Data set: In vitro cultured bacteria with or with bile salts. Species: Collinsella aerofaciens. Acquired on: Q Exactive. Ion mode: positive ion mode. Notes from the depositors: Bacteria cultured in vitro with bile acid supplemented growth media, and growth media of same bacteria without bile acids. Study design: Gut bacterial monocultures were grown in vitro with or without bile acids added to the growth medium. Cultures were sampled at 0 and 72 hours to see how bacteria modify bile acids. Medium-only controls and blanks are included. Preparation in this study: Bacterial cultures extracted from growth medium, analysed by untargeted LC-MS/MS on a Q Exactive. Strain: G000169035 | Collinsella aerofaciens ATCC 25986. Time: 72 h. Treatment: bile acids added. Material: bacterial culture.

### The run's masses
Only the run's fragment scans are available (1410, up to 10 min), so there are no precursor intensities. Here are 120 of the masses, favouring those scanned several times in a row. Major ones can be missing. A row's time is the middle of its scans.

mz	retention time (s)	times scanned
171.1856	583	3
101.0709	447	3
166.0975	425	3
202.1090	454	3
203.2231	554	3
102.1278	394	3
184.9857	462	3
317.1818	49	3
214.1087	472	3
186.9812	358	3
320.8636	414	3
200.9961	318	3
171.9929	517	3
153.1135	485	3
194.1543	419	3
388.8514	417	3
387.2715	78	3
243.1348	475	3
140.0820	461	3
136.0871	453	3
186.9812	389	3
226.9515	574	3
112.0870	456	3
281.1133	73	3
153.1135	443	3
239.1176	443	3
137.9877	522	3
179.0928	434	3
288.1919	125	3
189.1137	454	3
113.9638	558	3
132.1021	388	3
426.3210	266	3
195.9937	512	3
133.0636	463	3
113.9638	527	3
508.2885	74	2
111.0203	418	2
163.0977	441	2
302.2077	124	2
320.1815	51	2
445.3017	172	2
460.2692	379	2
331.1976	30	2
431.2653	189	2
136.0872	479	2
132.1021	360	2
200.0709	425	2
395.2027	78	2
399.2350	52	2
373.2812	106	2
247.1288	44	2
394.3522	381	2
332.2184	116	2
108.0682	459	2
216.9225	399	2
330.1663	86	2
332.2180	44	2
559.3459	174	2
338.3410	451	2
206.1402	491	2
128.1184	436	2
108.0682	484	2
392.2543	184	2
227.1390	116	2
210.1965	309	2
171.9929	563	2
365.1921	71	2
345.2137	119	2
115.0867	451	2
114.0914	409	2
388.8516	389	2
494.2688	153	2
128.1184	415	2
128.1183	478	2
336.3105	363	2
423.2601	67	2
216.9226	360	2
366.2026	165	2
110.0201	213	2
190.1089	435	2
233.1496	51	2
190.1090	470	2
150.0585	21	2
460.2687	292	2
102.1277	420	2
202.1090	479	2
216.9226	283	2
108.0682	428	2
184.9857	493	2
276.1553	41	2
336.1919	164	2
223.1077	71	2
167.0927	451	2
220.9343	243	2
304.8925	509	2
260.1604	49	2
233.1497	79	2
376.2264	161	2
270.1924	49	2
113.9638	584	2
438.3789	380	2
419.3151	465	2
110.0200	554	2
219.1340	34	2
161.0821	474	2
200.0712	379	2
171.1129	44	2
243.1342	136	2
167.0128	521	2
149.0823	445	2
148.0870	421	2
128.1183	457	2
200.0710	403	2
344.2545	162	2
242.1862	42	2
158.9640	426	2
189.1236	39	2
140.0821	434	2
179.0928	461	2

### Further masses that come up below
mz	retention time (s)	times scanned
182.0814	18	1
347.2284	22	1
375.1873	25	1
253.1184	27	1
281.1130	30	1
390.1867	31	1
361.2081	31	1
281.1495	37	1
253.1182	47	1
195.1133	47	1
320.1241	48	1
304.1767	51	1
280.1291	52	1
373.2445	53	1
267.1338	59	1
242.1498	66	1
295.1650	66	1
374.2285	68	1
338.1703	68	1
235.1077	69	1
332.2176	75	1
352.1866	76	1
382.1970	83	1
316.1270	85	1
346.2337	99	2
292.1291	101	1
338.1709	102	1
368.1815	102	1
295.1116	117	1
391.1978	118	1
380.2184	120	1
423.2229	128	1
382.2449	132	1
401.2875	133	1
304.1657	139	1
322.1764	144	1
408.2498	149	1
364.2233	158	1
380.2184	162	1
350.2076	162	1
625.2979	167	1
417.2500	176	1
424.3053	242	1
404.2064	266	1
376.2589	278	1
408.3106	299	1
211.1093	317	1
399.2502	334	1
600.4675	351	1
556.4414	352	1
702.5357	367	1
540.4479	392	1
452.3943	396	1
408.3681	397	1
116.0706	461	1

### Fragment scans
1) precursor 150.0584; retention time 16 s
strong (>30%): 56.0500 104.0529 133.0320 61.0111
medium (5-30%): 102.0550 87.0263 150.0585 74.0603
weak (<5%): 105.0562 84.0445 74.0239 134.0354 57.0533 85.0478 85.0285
Level 2: Methionine | C5H11NO2S | [M+H]+ | CSCCC(N)C(=O)O. (Organic acids and derivatives > Carboxylic acids and derivatives).
Peaks:
m/z 150.0585 C5H12NO2S+ precursor
m/z 133.0320 C5H9O2S+ (loss of NH3)
m/z 104.0529 C4H10NS+ (loss of CH2O2)
m/z 102.0550 C4H8NO2+ (loss of CH4S)
m/z 87.0263 C4H7S+ (loss of CH5NO2)
m/z 85.0285 C4H5O2+
m/z 84.0445 C4H6NO+
m/z 74.0603 C3H8NO+ (loss of C2H4OS)
m/z 74.0239 C2H4NO2+ (loss of C3H8S)
m/z 61.0111 C2H5S+ (loss of C3H7NO2)
m/z 56.0500 C3H6N+ (loss of C2H6O2S)

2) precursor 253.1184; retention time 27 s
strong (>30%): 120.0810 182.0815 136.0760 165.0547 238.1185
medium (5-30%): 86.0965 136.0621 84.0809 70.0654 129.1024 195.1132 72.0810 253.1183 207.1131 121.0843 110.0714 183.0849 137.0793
[M+H]+ of C12H16N2O4; a weak lead is H-Phe-Ser-OH, NC(Cc1ccccc1)C(=O)NC(CO)C(=O)O or something close to it. Class: Carboxylic acids and derivatives.
Peaks:
m/z 253.1183 C12H17N2O4+ precursor
m/z 207.1131 C11H15N2O2+ (loss of CH2O2)
m/z 195.1132 C10H15N2O2+ (loss of C2H2O2)
m/z 182.0815 C9H12NO3+ (loss of C3H5NO)
m/z 165.0547 C9H9O3+ (loss of C3H8N2O)
m/z 136.0760 C8H10NO+
m/z 129.1024 C6H13N2O+
m/z 120.0810 C8H10N+
m/z 86.0965 C5H12N+
m/z 84.0809 C5H10N+
m/z 72.0810 C4H10N+
m/z 70.0654 C4H8N+
Chance of each structure for C12H16N2O4 [M+H]+:
H-Phe-Ser-OH, NC(Cc1ccccc1)C(=O)NC(CO)C(=O)O, p=0.40
CC(N)C(=O)NC(Cc1ccc(O)cc1)C(=O)O, p=0.07
other, p=0.53

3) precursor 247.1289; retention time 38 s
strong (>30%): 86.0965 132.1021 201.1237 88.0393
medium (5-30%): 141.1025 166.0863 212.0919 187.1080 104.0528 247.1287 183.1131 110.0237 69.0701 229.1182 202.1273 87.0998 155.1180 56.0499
Level 2: aspartylleucine | C10H18N2O5 | [M+H]+ | CC(C)CC(NC(=O)C(N)CC(=O)O)C(=O)O Isomers are not excluded. Class: Organic acids and derivatives > Carboxylic acids and derivatives.
Peaks:
m/z 247.1287 C10H19N2O5+ precursor
m/z 229.1182 C10H17N2O4+ (loss of H2O)
m/z 212.0919 C10H14NO4+ (loss of H2O + NH3)
m/z 201.1237 C9H17N2O3+ (loss of CH2O2)
m/z 187.1080 C8H15N2O3+ (loss of C2H4O2)
m/z 183.1131 C9H15N2O2+ (loss of CH2O2 + H2O)
m/z 166.0863 C9H12NO2+
m/z 155.1180 C8H15N2O+ (loss of C2H4O4)
m/z 141.1025 C7H13N2O+
m/z 132.1021 C6H14NO2+
m/z 110.0237 C5H4NO2+
m/z 88.0393 C3H6NO2+
m/z 86.0965 C5H12N+
m/z 69.0701 C5H9+
m/z 56.0499 C3H6N+

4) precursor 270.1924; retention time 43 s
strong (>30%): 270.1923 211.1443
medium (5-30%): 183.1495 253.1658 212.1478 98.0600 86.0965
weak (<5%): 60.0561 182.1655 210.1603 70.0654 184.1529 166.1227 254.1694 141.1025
[M+H]+ of C12H23N5O2; a weak lead is cyclo(L-Leu-Arg), CC(C)CC1NC(=O)C(CCCNC(=N)N)NC1=O or something close to it. Class: Carboxylic acids and derivatives.
Peaks:
m/z 270.1923 C12H24N5O2+ precursor
m/z 253.1658 C12H21N4O2+ (loss of NH3)
m/z 211.1443 C11H19N2O2+ (loss of CH5N3)
m/z 183.1495 C10H19N2O+ (loss of C2H5N3O)
m/z 98.0600 C5H8NO+
m/z 86.0965 C5H12N+
Chance of each structure for C12H23N5O2 [M+H]+:
cyclo(L-Leu-Arg), CC(C)CC1NC(=O)C(CCCNC(=N)N)NC1=O, p=0.36
CCC(C)C1NC(=O)C(CCCNC(=N)N)NC1=O (in silico), p=0.08
other, p=0.56

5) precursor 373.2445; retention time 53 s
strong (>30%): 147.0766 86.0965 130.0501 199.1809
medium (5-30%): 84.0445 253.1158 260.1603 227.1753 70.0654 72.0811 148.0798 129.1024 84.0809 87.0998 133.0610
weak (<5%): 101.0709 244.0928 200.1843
[M+H]+ of C17H32N4O5; a weak lead is Ile-Ile-Gln, CCC(C)C(N)C(=O)NC(C(=O)NC(CCC(N)=O)C(=O)O)C(C)CC or something close to it.
Peaks:
m/z 260.1603 C11H22N3O4+
m/z 244.0928 C9H14N3O5+
m/z 227.1753 C12H23N2O2+
m/z 199.1809 C11H23N2O+
m/z 147.0766 C5H11N2O3+
m/z 133.0610 C4H9N2O3+
m/z 130.0501 C5H8NO3+
m/z 129.1024 C6H13N2O+
m/z 101.0709 C4H9N2O+
m/z 86.0965 C5H12N+
m/z 84.0809 C5H10N+
m/z 84.0445 C4H6NO+
m/z 72.0811 C4H10N+
m/z 70.0654 C4H8N+
Chance of each structure for C17H32N4O5 [M+H]+:
Ile-Ile-Gln, CCC(C)C(N)C(=O)NC(C(=O)NC(CCC(N)=O)C(=O)O)C(C)CC, p=0.12
Ile-Leu-Gln, CCC(C)C(N)C(=O)NC(CC(C)C)C(=O)NC(CCC(N)=O)C(=O)O, p=0.04
Leu-Leu-Gln, CC(C)CC(N)C(=O)NC(CC(C)C)C(=O)NC(CCC(N)=O)C(=O)O, p=0.03
other, p=0.81

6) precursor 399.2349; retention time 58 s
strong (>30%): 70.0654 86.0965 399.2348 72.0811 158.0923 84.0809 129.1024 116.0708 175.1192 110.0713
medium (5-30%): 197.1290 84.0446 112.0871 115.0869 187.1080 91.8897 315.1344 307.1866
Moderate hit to Pyroglutamylisoleucylarginine, C(CCCN=C(N)N)(NC(=O)C(NC(=O)C1CCC(=O)N1)C(C)CC)C(=O)O; C17H30N6O5 as [M+H]+. The formula is firmer than the structure. (Polypeptides).
Peaks:
m/z 399.2348 C17H31N6O5+ precursor
m/z 197.1290 C10H17N2O2+
m/z 175.1192 C6H15N4O2+
m/z 158.0923 C6H12N3O2+
m/z 116.0708 C5H10NO2+
m/z 115.0869 C5H11N2O+
m/z 112.0871 C5H10N3+
m/z 110.0713 C5H8N3+
m/z 86.0965 C5H12N+
m/z 84.0809 C5H10N+
m/z 84.0446 C4H6NO+
m/z 72.0811 C4H10N+
m/z 70.0654 C4H8N+

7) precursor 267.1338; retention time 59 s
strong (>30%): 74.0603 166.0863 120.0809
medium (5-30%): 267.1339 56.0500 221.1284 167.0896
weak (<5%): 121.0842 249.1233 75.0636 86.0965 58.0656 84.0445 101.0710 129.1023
H-Thr-Phe-OH, C13H18N2O4, [M+H]+, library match (level 2). SMILES CC(O)C(N)C(=O)NC(Cc1ccccc1)C(=O)O. Compound class: Organic acids and derivatives > Carboxylic acids and derivatives.
Peaks:
m/z 267.1339 C13H19N2O4+ precursor
m/z 249.1233 C13H17N2O3+ (loss of H2O)
m/z 221.1284 C12H17N2O2+ (loss of CH2O2)
m/z 166.0863 C9H12NO2+ from *NC(Cc1ccccc1)C(=O)O
m/z 120.0809 C8H10N+ phenylalanine immonium
m/z 101.0710 C4H9N2O+
m/z 86.0965 C5H12N+
m/z 84.0445 C4H6NO+
m/z 74.0603 C3H8NO+
m/z 58.0656 C3H8N+
m/z 56.0500 C3H6N+

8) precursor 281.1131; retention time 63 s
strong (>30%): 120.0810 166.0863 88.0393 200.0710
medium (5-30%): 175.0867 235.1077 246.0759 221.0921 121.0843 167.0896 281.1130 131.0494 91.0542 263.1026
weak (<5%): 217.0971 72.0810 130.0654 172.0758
Asp-Phe, C13H16N2O5, [M+H]+, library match (level 2). SMILES NC(CC(=O)O)C(O)=NC(Cc1ccccc1)C(=O)O. (Carboxylic acids and derivatives).
Peaks:
m/z 281.1130 C13H17N2O5+ precursor
m/z 263.1026 C13H15N2O4+ (loss of H2O)
m/z 246.0759 C13H12NO4+ (loss of H2O + NH3)
m/z 235.1077 C12H15N2O3+ (loss of CH2O2)
m/z 221.0921 C11H13N2O3+ from *C(N)C(O)=NC(Cc1ccccc1)C(=O)O
m/z 217.0971 C12H13N2O2+ (loss of CH2O2 + H2O)
m/z 200.0710 C12H10NO2+
m/z 175.0867 C10H11N2O+
m/z 172.0758 C11H10NO+
m/z 166.0863 C9H12NO2+
m/z 131.0494 C9H7O+
m/z 130.0654 C9H8N+
m/z 120.0810 C8H10N+ phenylalanine immonium
m/z 91.0542 C7H7+ benzyl/tropylium
m/z 88.0393 C3H6NO2+

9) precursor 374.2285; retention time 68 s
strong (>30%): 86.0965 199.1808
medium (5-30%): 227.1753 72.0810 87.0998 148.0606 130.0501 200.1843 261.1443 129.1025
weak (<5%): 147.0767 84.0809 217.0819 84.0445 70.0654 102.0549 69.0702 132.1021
[M+H]+ of C17H31N3O6; a weak lead is Ile-Ile-Glu, CCC(C)C(N)C(=O)NC(C(=O)NC(CCC(=O)O)C(=O)O)C(C)CC or something close to it.
Peaks:
m/z 261.1443 C11H21N2O5+
m/z 227.1753 C12H23N2O2+
m/z 199.1808 C11H23N2O+
m/z 148.0606 C5H10NO4+
m/z 147.0767 C5H11N2O3+
m/z 130.0501 C5H8NO3+
m/z 129.1025 C6H13N2O+
m/z 86.0965 C5H12N+
m/z 84.0809 C5H10N+
m/z 72.0810 C4H10N+
Chance of each structure for C17H31N3O6 [M+H]+:
Ile-Ile-Glu, CCC(C)C(N)C(=O)NC(C(=O)NC(CCC(=O)O)C(=O)O)C(C)CC, p=0.16
Leu-Leu-Glu, CC(C)CC(N)C(=O)NC(CC(C)C)C(=O)NC(CCC(=O)O)C(=O)O, p=0.10
Ile-Leu-Glu, CCC(C)C(N)C(=O)NC(CC(C)C)C(=O)NC(CCC(=O)O)C(=O)O, p=0.07
Leu-Ile-Glu, CCC(C)C(NC(=O)C(N)CC(C)C)C(=O)NC(CCC(=O)O)C(=O)O, p=0.05
other, p=0.62

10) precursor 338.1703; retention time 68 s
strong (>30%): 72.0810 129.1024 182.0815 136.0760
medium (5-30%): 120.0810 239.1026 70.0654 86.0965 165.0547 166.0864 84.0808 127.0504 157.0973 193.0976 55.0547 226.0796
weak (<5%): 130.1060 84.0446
[M+H]+ of C16H23N3O5; a weak lead is Val-Gly-Tyr, CC(C)C(N)C(=O)NCC(=O)NC(Cc1ccc(O)cc1)C(=O)O or something close to it.
Peaks:
m/z 239.1026 C11H15N2O4+ (loss of C5H9NO)
m/z 193.0976 C10H13N2O2+
m/z 182.0815 C9H12NO3+
m/z 166.0864 C9H12NO2+
m/z 165.0547 C9H9O3+
m/z 157.0973 C7H13N2O2+
m/z 136.0760 C8H10NO+
m/z 129.1024 C6H13N2O+
m/z 127.0504 C5H7N2O2+
m/z 120.0810 C8H10N+
m/z 86.0965 C5H12N+
m/z 84.0808 C5H10N+
m/z 84.0446 C4H6NO+
m/z 72.0810 C4H10N+
m/z 70.0654 C4H8N+
m/z 55.0547 C4H7+
Chance of each structure for C16H23N3O5 [M+H]+:
Val-Gly-Tyr, CC(C)C(N)C(=O)NCC(=O)NC(Cc1ccc(O)cc1)C(=O)O, p=0.34
Gly-Val-Tyr, CC(C)C(NC(=O)CN)C(=O)NC(Cc1ccc(O)cc1)C(=O)O, p=0.08
other, p=0.58

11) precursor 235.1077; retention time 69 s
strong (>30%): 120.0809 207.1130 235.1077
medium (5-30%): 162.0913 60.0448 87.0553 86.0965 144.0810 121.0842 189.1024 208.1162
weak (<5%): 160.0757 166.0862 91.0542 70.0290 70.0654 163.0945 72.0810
[M+H]+ of C12H14N2O3; a weak lead is CYCLO(-PHE-SER), O=C1NC(Cc2ccccc2)C(=O)NC1CO or something close to it. Class: Carboxylic acids and derivatives.
Peaks:
m/z 235.1077 C12H15N2O3+ precursor
m/z 207.1130 C11H15N2O2+ (loss of CO)
m/z 189.1024 C11H13N2O+ (loss of CH2O2)
m/z 166.0862 C9H12NO2+ (loss of C3H3NO)
m/z 162.0913 C10H12NO+ (loss of C2H3NO2)
m/z 160.0757 C10H10NO+ (loss of C2H5NO2)
m/z 144.0810 C10H10N+ (loss of C2H5NO3)
m/z 120.0809 C8H10N+
m/z 87.0553 C3H7N2O+
m/z 60.0448 C2H6NO+

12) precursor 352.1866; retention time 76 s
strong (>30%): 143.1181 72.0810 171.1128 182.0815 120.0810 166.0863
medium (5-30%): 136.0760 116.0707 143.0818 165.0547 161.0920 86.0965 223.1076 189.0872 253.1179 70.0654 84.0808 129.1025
[M+H]+ of C17H25N3O5; a weak lead is Ala-Val-Tyr, CC(N)C(=O)NC(C(=O)NC(Cc1ccc(O)cc1)C(=O)O)C(C)C or something close to it. Class: Polypeptides.
Peaks:
m/z 253.1179 C12H17N2O4+ (loss of C5H9NO)
m/z 223.1076 C11H15N2O3+
m/z 189.0872 C7H13N2O4+
m/z 182.0815 C9H12NO3+
m/z 171.1128 C8H15N2O2+
m/z 166.0863 C9H12NO2+
m/z 165.0547 C9H9O3+
m/z 161.0920 C6H13N2O3+
m/z 143.1181 C7H15N2O+
m/z 143.0818 C6H11N2O2+
m/z 136.0760 C8H10NO+
m/z 129.1025 C6H13N2O+
m/z 120.0810 C8H10N+
m/z 116.0707 C5H10NO2+
m/z 86.0965 C5H12N+
m/z 84.0808 C5H10N+
m/z 72.0810 C4H10N+
m/z 70.0654 C4H8N+

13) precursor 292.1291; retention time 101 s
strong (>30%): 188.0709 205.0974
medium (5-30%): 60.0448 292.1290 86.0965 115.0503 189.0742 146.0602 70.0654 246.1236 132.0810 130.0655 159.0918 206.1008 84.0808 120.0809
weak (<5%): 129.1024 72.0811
[M+H]+ of C14H17N3O4; probably NC(CO)C(=O)NC(Cc1c[nH]c2ccccc12)C(=O)O or a near isomer. Class: Carboxylic acids and derivatives.
Peaks:
m/z 292.1290 C14H18N3O4+ precursor
m/z 246.1236 C13H16N3O2+ (loss of CH2O2)
m/z 205.0974 C11H13N2O2+ (loss of C3H5NO2)
m/z 188.0709 C11H10NO2+
m/z 159.0918 C10H11N2+
m/z 146.0602 C9H8NO+
m/z 132.0810 C9H10N+
m/z 130.0655 C9H8N+
m/z 129.1024 C6H13N2O+
m/z 120.0809 C8H10N+
m/z 115.0503 C4H7N2O2+
m/z 86.0965 C5H12N+
m/z 84.0808 C5H10N+
m/z 72.0811 C4H10N+
m/z 70.0654 C4H8N+
m/z 60.0448 C2H6NO+

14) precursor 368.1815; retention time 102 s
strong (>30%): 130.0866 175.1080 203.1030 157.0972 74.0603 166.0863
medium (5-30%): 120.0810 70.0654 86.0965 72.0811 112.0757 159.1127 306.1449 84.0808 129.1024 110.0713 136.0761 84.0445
[M+H]+ of C17H25N3O6; a weak lead is Thr-Thr-Phe, CC(O)C(N)C(=O)NC(C(=O)NC(Cc1ccccc1)C(=O)O)C(C)O or something close to it. Class: Polypeptides.
Peaks:
m/z 306.1449 C15H20N3O4+ (loss of C2H6O2)
m/z 203.1030 C8H15N2O4+
m/z 175.1080 C7H15N2O3+
m/z 166.0863 C9H12NO2+
m/z 159.1127 C7H15N2O2+
m/z 157.0972 C7H13N2O2+
m/z 136.0761 C8H10NO+
m/z 130.0866 C6H12NO2+
m/z 129.1024 C6H13N2O+
m/z 120.0810 C8H10N+
m/z 112.0757 C6H10NO+
m/z 110.0713 C5H8N3+
m/z 86.0965 C5H12N+
m/z 84.0808 C5H10N+
m/z 84.0445 C4H6NO+
m/z 74.0603 C3H8NO+
m/z 72.0811 C4H10N+
m/z 70.0654 C4H8N+

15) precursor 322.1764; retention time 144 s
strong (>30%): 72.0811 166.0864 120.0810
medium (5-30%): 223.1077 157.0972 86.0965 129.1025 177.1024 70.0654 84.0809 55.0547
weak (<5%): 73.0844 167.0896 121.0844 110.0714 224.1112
[M+H]+ of C16H23N3O4; a weak lead is Val-Gly-Phe, CC(C)C(N)C(=O)NCC(=O)NC(Cc1ccccc1)C(=O)O or something close to it. Class: Polypeptides.
Peaks:
m/z 223.1077 C11H15N2O3+ (loss of C5H9NO)
m/z 177.1024 C10H13N2O+
m/z 166.0864 C9H12NO2+
m/z 157.0972 C7H13N2O2+
m/z 129.1025 C6H13N2O+
m/z 120.0810 C8H10N+
m/z 86.0965 C5H12N+
m/z 84.0809 C5H10N+
m/z 72.0811 C4H10N+
m/z 70.0654 C4H8N+
m/z 55.0547 C4H7+

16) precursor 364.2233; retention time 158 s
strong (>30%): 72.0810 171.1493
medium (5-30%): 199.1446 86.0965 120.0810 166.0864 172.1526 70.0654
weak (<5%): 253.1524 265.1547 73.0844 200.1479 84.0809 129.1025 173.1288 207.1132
[M+H]+ of C19H29N3O4; probably Val-Val-Phe, CC(C)C(N)C(=O)NC(C(=O)NC(Cc1ccccc1)C(=O)O)C(C)C or a near isomer. Class: Polypeptides.
Peaks:
m/z 265.1547 C14H21N2O3+ (loss of C5H9NO)
m/z 199.1446 C10H19N2O2+
m/z 171.1493 C9H19N2O+
m/z 166.0864 C9H12NO2+
m/z 120.0810 C8H10N+
m/z 86.0965 C5H12N+
m/z 72.0810 C4H10N+
m/z 70.0654 C4H8N+

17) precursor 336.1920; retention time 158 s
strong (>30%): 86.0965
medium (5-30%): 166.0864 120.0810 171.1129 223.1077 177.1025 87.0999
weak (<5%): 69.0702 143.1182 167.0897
[M+H]+ of C17H25N3O4; a weak lead is Ile-Gly-Phe, CCC(C)C(N)C(=O)NCC(=O)NC(Cc1ccccc1)C(=O)O or something close to it. Class: Polypeptides.
Peaks:
m/z 223.1077 C11H15N2O3+
m/z 177.1025 C10H13N2O+
m/z 171.1129 C8H15N2O2+
m/z 166.0864 C9H12NO2+
m/z 143.1182 C7H15N2O+
m/z 120.0810 C8H10N+
m/z 86.0965 C5H12N+
m/z 69.0702 C5H9+

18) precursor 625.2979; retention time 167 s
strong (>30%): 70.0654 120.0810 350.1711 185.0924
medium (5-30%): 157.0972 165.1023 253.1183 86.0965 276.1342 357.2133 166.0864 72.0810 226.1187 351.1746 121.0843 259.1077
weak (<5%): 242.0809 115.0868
[M+H]+ of C31H40N6O8; a weak lead is NC(=O)CCC(NC(=O)C(N)Cc1ccccc1)C(=O)N1CCCC1C(=O)NC(CO)C(=O)NC(Cc1ccccc1)C(=O)O or something close to it. Class: Carboxylic acids and derivatives.
Peaks:
m/z 357.2133 C16H29N4O5+
m/z 350.1711 C17H24N3O5+
m/z 276.1342 C14H18N3O3+
m/z 259.1077 C14H15N2O3+
m/z 253.1183 C12H17N2O4+
m/z 242.0809 C14H12NO3+
m/z 226.1187 C10H16N3O3+
m/z 185.0924 C8H13N2O3+
m/z 166.0864 C9H12NO2+
m/z 165.1023 C9H13N2O+
m/z 157.0972 C7H13N2O2+
m/z 120.0810 C8H10N+
m/z 115.0868 C5H11N2O+
m/z 86.0965 C5H12N+
m/z 72.0810 C4H10N+
m/z 70.0654 C4H8N+

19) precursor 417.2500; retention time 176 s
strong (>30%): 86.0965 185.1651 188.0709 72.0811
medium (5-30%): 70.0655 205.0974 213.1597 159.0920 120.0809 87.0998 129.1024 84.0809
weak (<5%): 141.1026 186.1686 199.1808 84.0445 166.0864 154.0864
[M+H]+ of C22H32N4O4; a weak lead is CCC(C)C(N)C(=O)NC(C(=O)NC(Cc1c[nH]c2ccccc12)C(=O)O)C(C)C or something close to it. Class: Polypeptides.
Peaks:
m/z 213.1597 C11H21N2O2+
m/z 205.0974 C11H13N2O2+
m/z 188.0709 C11H10NO2+
m/z 185.1651 C10H21N2O+
m/z 159.0920 C10H11N2+
m/z 141.1026 C7H13N2O+
m/z 129.1024 C6H13N2O+
m/z 120.0809 C8H10N+
m/z 86.0965 C5H12N+
m/z 84.0809 C5H10N+
m/z 72.0811 C4H10N+
m/z 70.0655 C4H8N+
Chance of each structure for C22H32N4O4 [M+H]+:
CCC(C)C(N)C(=O)NC(C(=O)NC(Cc1c[nH]c2ccccc12)C(=O)O)C(C)C, p=0.15
CCC(C)C(NC(=O)C(N)C(C)C)C(=O)NC(Cc1c[nH]c2ccccc12)C(=O)O, p=0.08
CC(C)CC(N)C(=O)NC(C(=O)NC(Cc1c[nH]c2ccccc12)C(=O)O)C(C)C, p=0.08
other, p=0.69

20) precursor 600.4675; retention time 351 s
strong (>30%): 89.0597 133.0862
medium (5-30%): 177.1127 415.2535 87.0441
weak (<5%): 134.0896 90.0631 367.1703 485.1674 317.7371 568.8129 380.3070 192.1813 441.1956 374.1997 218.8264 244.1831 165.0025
[M+NH4]+ of C30H62O10; probably Polidocanol, CCCCCCCCCCCCOCCOCCOCCOCCOCCOCCOCCOCCOCCO or a near isomer. Class: Organooxygen compounds.
Peaks:
m/z 415.2535 C18H39O10+
m/z 177.1127 C8H17O4+
m/z 133.0862 C6H13O3+
m/z 89.0597 C4H9O2+
m/z 87.0441 C4H7O2+

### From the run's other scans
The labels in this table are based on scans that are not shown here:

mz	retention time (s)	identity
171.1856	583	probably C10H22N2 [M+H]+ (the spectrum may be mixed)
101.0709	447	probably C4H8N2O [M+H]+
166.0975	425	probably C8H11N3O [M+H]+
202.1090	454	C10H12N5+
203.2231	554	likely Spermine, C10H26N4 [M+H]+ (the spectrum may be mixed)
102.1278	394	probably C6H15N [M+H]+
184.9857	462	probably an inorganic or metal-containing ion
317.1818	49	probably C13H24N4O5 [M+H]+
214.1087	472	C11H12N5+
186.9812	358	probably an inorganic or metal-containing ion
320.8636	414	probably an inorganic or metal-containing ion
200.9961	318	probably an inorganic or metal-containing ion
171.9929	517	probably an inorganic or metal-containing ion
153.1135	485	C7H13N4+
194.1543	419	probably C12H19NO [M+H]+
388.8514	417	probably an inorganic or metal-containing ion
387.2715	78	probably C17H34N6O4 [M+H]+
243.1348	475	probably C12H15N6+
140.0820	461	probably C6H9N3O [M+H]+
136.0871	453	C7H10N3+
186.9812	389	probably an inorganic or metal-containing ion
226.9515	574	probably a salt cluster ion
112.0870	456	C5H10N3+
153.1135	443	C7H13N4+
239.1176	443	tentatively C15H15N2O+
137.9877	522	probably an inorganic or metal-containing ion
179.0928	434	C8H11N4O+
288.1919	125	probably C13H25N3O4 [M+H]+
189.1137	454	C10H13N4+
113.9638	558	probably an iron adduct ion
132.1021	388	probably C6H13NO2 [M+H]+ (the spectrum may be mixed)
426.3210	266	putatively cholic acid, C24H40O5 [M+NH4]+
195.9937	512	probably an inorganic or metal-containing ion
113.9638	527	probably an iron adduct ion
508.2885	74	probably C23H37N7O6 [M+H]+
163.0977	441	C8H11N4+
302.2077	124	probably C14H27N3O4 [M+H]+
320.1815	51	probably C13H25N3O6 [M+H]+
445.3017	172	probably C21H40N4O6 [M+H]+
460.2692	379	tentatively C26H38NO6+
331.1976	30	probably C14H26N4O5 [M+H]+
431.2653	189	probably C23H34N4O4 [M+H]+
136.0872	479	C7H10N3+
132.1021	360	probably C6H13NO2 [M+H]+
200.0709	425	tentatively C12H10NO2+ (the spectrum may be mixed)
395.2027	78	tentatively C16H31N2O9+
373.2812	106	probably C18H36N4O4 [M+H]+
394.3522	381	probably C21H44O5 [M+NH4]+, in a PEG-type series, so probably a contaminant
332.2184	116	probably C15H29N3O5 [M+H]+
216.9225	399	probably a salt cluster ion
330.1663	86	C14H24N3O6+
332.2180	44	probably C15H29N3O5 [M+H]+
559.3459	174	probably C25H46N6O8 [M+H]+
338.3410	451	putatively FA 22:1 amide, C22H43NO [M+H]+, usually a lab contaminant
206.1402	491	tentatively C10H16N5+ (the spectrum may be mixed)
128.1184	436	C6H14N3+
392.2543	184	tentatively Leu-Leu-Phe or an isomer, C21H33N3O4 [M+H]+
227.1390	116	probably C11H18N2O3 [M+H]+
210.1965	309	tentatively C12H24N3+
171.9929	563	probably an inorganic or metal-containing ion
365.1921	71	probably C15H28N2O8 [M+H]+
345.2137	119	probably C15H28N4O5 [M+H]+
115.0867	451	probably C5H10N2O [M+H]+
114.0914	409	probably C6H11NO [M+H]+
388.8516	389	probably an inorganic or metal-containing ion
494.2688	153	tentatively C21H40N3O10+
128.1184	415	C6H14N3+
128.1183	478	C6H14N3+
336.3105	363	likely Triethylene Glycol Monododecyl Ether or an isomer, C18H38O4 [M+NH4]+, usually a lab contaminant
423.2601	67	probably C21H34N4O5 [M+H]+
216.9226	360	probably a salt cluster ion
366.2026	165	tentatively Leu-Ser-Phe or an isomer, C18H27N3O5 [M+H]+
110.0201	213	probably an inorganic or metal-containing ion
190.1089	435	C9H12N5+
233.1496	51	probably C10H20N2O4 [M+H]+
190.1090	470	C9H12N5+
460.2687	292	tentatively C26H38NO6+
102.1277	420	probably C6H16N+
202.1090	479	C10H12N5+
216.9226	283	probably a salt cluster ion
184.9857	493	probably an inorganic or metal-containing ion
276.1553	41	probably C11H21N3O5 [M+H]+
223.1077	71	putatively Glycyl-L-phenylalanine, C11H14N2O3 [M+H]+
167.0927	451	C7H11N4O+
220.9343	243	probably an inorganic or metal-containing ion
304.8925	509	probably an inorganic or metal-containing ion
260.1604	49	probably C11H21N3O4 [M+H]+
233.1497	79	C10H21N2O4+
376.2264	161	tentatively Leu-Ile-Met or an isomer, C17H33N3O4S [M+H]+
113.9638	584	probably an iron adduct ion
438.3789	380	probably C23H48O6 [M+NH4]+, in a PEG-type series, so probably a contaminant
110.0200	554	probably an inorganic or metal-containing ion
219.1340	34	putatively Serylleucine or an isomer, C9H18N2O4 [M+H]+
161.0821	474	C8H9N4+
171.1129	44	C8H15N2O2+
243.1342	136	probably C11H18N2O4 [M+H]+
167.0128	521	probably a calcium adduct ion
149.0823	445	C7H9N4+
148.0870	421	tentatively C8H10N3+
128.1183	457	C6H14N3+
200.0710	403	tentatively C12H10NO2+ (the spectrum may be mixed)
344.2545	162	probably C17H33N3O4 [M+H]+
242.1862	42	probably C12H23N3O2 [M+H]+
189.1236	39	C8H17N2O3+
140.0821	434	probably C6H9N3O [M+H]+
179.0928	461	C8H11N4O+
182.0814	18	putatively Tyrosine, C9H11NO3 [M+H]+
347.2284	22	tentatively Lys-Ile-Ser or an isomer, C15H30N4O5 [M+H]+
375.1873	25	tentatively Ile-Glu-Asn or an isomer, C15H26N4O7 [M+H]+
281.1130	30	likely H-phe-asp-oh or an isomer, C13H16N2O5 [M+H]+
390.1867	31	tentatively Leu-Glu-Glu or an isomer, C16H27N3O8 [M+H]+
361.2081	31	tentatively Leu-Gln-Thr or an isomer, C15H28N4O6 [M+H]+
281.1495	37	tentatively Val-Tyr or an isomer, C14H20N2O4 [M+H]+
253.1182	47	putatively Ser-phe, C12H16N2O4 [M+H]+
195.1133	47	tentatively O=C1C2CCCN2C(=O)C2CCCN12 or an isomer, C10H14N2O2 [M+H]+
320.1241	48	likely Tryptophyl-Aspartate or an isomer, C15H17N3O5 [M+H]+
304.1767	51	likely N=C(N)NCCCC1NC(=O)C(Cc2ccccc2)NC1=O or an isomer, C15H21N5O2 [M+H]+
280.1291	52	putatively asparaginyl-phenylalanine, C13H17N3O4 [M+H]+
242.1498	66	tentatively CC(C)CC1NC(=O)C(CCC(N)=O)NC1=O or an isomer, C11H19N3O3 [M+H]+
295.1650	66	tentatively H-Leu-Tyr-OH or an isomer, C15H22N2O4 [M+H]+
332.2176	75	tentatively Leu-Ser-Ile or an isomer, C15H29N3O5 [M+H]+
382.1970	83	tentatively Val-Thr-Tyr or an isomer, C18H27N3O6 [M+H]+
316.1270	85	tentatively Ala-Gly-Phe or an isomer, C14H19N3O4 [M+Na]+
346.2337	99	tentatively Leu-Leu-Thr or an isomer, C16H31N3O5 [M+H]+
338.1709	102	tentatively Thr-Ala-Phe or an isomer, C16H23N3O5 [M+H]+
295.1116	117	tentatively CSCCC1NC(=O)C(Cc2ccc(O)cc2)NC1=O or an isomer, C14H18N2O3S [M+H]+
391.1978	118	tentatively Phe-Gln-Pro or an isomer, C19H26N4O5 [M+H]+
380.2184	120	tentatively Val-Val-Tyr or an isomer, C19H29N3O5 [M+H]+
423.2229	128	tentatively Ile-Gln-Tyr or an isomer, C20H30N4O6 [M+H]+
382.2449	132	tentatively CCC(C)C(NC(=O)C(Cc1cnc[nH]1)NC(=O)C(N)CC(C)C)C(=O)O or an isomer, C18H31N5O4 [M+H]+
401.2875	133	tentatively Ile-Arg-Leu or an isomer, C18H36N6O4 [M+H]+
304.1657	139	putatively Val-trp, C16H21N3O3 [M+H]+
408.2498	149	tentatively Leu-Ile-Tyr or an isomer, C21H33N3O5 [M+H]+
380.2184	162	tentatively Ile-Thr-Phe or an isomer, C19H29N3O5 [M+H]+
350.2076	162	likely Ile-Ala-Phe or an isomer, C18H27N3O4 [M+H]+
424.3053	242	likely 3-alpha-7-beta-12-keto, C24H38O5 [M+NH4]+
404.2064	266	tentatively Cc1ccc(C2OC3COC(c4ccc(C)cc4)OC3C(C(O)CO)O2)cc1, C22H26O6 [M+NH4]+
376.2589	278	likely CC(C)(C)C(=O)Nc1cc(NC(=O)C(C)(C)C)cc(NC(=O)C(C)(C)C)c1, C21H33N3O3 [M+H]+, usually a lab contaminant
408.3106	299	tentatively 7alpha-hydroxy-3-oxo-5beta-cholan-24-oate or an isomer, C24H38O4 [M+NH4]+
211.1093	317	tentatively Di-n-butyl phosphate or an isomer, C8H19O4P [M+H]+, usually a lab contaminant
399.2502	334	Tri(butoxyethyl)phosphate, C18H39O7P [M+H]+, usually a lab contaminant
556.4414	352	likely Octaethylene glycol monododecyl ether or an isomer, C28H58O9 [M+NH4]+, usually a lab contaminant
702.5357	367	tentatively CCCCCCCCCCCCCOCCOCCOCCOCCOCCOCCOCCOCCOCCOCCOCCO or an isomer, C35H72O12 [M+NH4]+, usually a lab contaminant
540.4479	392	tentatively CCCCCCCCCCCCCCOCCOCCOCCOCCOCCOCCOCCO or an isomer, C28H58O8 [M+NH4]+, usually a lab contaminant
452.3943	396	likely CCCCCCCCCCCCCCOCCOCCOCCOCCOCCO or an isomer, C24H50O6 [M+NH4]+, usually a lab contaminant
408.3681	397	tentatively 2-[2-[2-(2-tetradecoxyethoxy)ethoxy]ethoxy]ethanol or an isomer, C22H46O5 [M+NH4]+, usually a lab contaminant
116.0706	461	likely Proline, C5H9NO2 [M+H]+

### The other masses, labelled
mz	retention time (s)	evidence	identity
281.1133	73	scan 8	putatively Asp-Phe, C13H16N2O5 [M+H]+
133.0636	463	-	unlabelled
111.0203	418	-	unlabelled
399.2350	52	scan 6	tentatively Pyroglutamylisoleucylarginine or an isomer, C17H30N6O5 [M+H]+
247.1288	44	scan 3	putatively aspartylleucine or an isomer, C10H18N2O5 [M+H]+
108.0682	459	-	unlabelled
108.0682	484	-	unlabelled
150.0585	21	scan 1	putatively Methionine, C5H11NO2S [M+H]+
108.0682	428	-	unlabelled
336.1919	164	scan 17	tentatively Ile-Gly-Phe or an isomer, C17H25N3O4 [M+H]+
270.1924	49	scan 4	tentatively cyclo(L-Leu-Arg) or an isomer, C12H23N5O2 [M+H]+
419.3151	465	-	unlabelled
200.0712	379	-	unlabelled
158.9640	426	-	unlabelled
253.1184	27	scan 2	tentatively H-Phe-Ser-OH or an isomer, C12H16N2O4 [M+H]+
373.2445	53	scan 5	tentatively Ile-Ile-Gln or an isomer, C17H32N4O5 [M+H]+
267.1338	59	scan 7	putatively H-Thr-Phe-OH, C13H18N2O4 [M+H]+
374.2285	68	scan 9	tentatively Ile-Ile-Glu or an isomer, C17H31N3O6 [M+H]+
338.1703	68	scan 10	tentatively Val-Gly-Tyr or an isomer, C16H23N3O5 [M+H]+
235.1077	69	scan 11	tentatively CYCLO(-PHE-SER) or an isomer, C12H14N2O3 [M+H]+
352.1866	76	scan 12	tentatively Ala-Val-Tyr or an isomer, C17H25N3O5 [M+H]+
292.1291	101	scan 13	likely NC(CO)C(=O)NC(Cc1c[nH]c2ccccc12)C(=O)O or an isomer, C14H17N3O4 [M+H]+
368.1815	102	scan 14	tentatively Thr-Thr-Phe or an isomer, C17H25N3O6 [M+H]+
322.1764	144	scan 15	tentatively Val-Gly-Phe or an isomer, C16H23N3O4 [M+H]+
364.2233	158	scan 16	likely Val-Val-Phe or an isomer, C19H29N3O4 [M+H]+
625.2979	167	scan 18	tentatively NC(=O)CCC(NC(=O)C(N)Cc1ccccc1)C(=O)N1CCCC1C(=O)NC(CO)C(=O)NC(Cc1ccccc1)C(=O)O or an isomer, C31H40N6O8 [M+H]+
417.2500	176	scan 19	tentatively CCC(C)C(N)C(=O)NC(C(=O)NC(Cc1c[nH]c2ccccc12)C(=O)O)C(C)C or an isomer, C22H32N4O4 [M+H]+
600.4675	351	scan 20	likely Polidocanol or an isomer, C30H62O10 [M+NH4]+, usually a lab contaminant

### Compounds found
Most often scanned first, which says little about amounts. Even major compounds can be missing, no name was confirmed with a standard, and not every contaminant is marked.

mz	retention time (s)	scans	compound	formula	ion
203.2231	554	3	likely Spermine (the spectrum may be mixed)	C10H26N4	[M+H]+
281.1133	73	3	putatively Asp-Phe	C13H16N2O5	[M+H]+
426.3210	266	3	putatively cholic acid	C24H40O5	[M+NH4]+
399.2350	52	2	tentatively Pyroglutamylisoleucylarginine or an isomer	C17H30N6O5	[M+H]+
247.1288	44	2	putatively aspartylleucine or an isomer	C10H18N2O5	[M+H]+
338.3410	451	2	putatively FA 22:1 amide, usually a lab contaminant	C22H43NO	[M+H]+
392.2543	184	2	tentatively Leu-Leu-Phe or an isomer	C21H33N3O4	[M+H]+
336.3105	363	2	likely Triethylene Glycol Monododecyl Ether or an isomer, usually a lab contaminant	C18H38O4	[M+NH4]+
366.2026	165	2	tentatively Leu-Ser-Phe or an isomer	C18H27N3O5	[M+H]+
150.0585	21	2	putatively Methionine	C5H11NO2S	[M+H]+
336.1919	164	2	tentatively Ile-Gly-Phe or an isomer	C17H25N3O4	[M+H]+
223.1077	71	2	putatively Glycyl-L-phenylalanine	C11H14N2O3	[M+H]+
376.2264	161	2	tentatively Leu-Ile-Met or an isomer	C17H33N3O4S	[M+H]+
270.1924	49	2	tentatively cyclo(L-Leu-Arg) or an isomer	C12H23N5O2	[M+H]+
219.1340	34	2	putatively Serylleucine or an isomer	C9H18N2O4	[M+H]+
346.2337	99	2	tentatively Leu-Leu-Thr or an isomer	C16H31N3O5	[M+H]+
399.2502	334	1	Tri(butoxyethyl)phosphate, usually a lab contaminant	C18H39O7P	[M+H]+
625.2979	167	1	tentatively NC(=O)CCC(NC(=O)C(N)Cc1ccccc1)C(=O)N1CCCC1C(=O)NC(CO)C(=O)NC(Cc1ccccc1)C(=O)O or an isomer	C31H40N6O8	[M+H]+
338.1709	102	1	tentatively Thr-Ala-Phe or an isomer	C16H23N3O5	[M+H]+
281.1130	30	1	likely H-phe-asp-oh or an isomer	C13H16N2O5	[M+H]+
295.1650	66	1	tentatively H-Leu-Tyr-OH or an isomer	C15H22N2O4	[M+H]+
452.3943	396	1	likely CCCCCCCCCCCCCCOCCOCCOCCOCCOCCO or an isomer, usually a lab contaminant	C24H50O6	[M+NH4]+
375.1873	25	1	tentatively Ile-Glu-Asn or an isomer	C15H26N4O7	[M+H]+
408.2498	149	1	tentatively Leu-Ile-Tyr or an isomer	C21H33N3O5	[M+H]+
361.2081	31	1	tentatively Leu-Gln-Thr or an isomer	C15H28N4O6	[M+H]+
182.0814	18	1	putatively Tyrosine	C9H11NO3	[M+H]+
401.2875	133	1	tentatively Ile-Arg-Leu or an isomer	C18H36N6O4	[M+H]+
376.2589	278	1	likely CC(C)(C)C(=O)Nc1cc(NC(=O)C(C)(C)C)cc(NC(=O)C(C)(C)C)c1, usually a lab contaminant	C21H33N3O3	[M+H]+
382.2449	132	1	tentatively CCC(C)C(NC(=O)C(Cc1cnc[nH]1)NC(=O)C(N)CC(C)C)C(=O)O or an isomer	C18H31N5O4	[M+H]+
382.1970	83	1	tentatively Val-Thr-Tyr or an isomer	C18H27N3O6	[M+H]+
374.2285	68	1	tentatively Ile-Ile-Glu or an isomer	C17H31N3O6	[M+H]+
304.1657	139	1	putatively Val-trp	C16H21N3O3	[M+H]+
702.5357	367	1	tentatively CCCCCCCCCCCCCOCCOCCOCCOCCOCCOCCOCCOCCOCCOCCOCCO or an isomer, usually a lab contaminant	C35H72O12	[M+NH4]+
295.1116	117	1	tentatively CSCCC1NC(=O)C(Cc2ccc(O)cc2)NC1=O or an isomer	C14H18N2O3S	[M+H]+
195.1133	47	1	tentatively O=C1C2CCCN2C(=O)C2CCCN12 or an isomer	C10H14N2O2	[M+H]+
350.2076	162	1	likely Ile-Ala-Phe or an isomer	C18H27N3O4	[M+H]+
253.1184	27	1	tentatively H-Phe-Ser-OH or an isomer	C12H16N2O4	[M+H]+
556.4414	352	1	likely Octaethylene glycol monododecyl ether or an isomer, usually a lab contaminant	C28H58O9	[M+NH4]+
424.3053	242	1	likely 3-alpha-7-beta-12-keto	C24H38O5	[M+NH4]+
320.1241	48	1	likely Tryptophyl-Aspartate or an isomer	C15H17N3O5	[M+H]+
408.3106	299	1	tentatively 7alpha-hydroxy-3-oxo-5beta-cholan-24-oate or an isomer	C24H38O4	[M+NH4]+
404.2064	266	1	tentatively Cc1ccc(C2OC3COC(c4ccc(C)cc4)OC3C(C(O)CO)O2)cc1	C22H26O6	[M+NH4]+
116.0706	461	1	likely Proline	C5H9NO2	[M+H]+
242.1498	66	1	tentatively CC(C)CC1NC(=O)C(CCC(N)=O)NC1=O or an isomer	C11H19N3O3	[M+H]+
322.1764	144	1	tentatively Val-Gly-Phe or an isomer	C16H23N3O4	[M+H]+
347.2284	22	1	tentatively Lys-Ile-Ser or an isomer	C15H30N4O5	[M+H]+
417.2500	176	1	tentatively CCC(C)C(N)C(=O)NC(C(=O)NC(Cc1c[nH]c2ccccc12)C(=O)O)C(C)C or an isomer	C22H32N4O4	[M+H]+
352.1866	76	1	tentatively Ala-Val-Tyr or an isomer	C17H25N3O5	[M+H]+
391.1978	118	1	tentatively Phe-Gln-Pro or an isomer	C19H26N4O5	[M+H]+
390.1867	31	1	tentatively Leu-Glu-Glu or an isomer	C16H27N3O8	[M+H]+
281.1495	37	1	tentatively Val-Tyr or an isomer	C14H20N2O4	[M+H]+
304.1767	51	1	likely N=C(N)NCCCC1NC(=O)C(Cc2ccccc2)NC1=O or an isomer	C15H21N5O2	[M+H]+
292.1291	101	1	likely NC(CO)C(=O)NC(Cc1c[nH]c2ccccc12)C(=O)O or an isomer	C14H17N3O4	[M+H]+
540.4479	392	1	tentatively CCCCCCCCCCCCCCOCCOCCOCCOCCOCCOCCOCCO or an isomer, usually a lab contaminant	C28H58O8	[M+NH4]+
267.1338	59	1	putatively H-Thr-Phe-OH	C13H18N2O4	[M+H]+
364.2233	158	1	likely Val-Val-Phe or an isomer	C19H29N3O4	[M+H]+
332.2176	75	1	tentatively Leu-Ser-Ile or an isomer	C15H29N3O5	[M+H]+
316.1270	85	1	tentatively Ala-Gly-Phe or an isomer	C14H19N3O4	[M+Na]+
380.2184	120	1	tentatively Val-Val-Tyr or an isomer	C19H29N3O5	[M+H]+
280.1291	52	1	putatively asparaginyl-phenylalanine	C13H17N3O4	[M+H]+
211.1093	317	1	tentatively Di-n-butyl phosphate or an isomer, usually a lab contaminant	C8H19O4P	[M+H]+
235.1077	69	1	tentatively CYCLO(-PHE-SER) or an isomer	C12H14N2O3	[M+H]+
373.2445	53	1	tentatively Ile-Ile-Gln or an isomer	C17H32N4O5	[M+H]+
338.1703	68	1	tentatively Val-Gly-Tyr or an isomer	C16H23N3O5	[M+H]+
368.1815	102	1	tentatively Thr-Thr-Phe or an isomer	C17H25N3O6	[M+H]+
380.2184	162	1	tentatively Ile-Thr-Phe or an isomer	C19H29N3O5	[M+H]+
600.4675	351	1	likely Polidocanol or an isomer, usually a lab contaminant	C30H62O10	[M+NH4]+
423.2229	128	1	tentatively Ile-Gln-Tyr or an isomer	C20H30N4O6	[M+H]+
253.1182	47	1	putatively Ser-phe	C12H16N2O4	[M+H]+
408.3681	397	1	tentatively 2-[2-[2-(2-tetradecoxyethoxy)ethoxy]ethoxy]ethanol or an isomer, usually a lab contaminant	C22H46O5	[M+NH4]+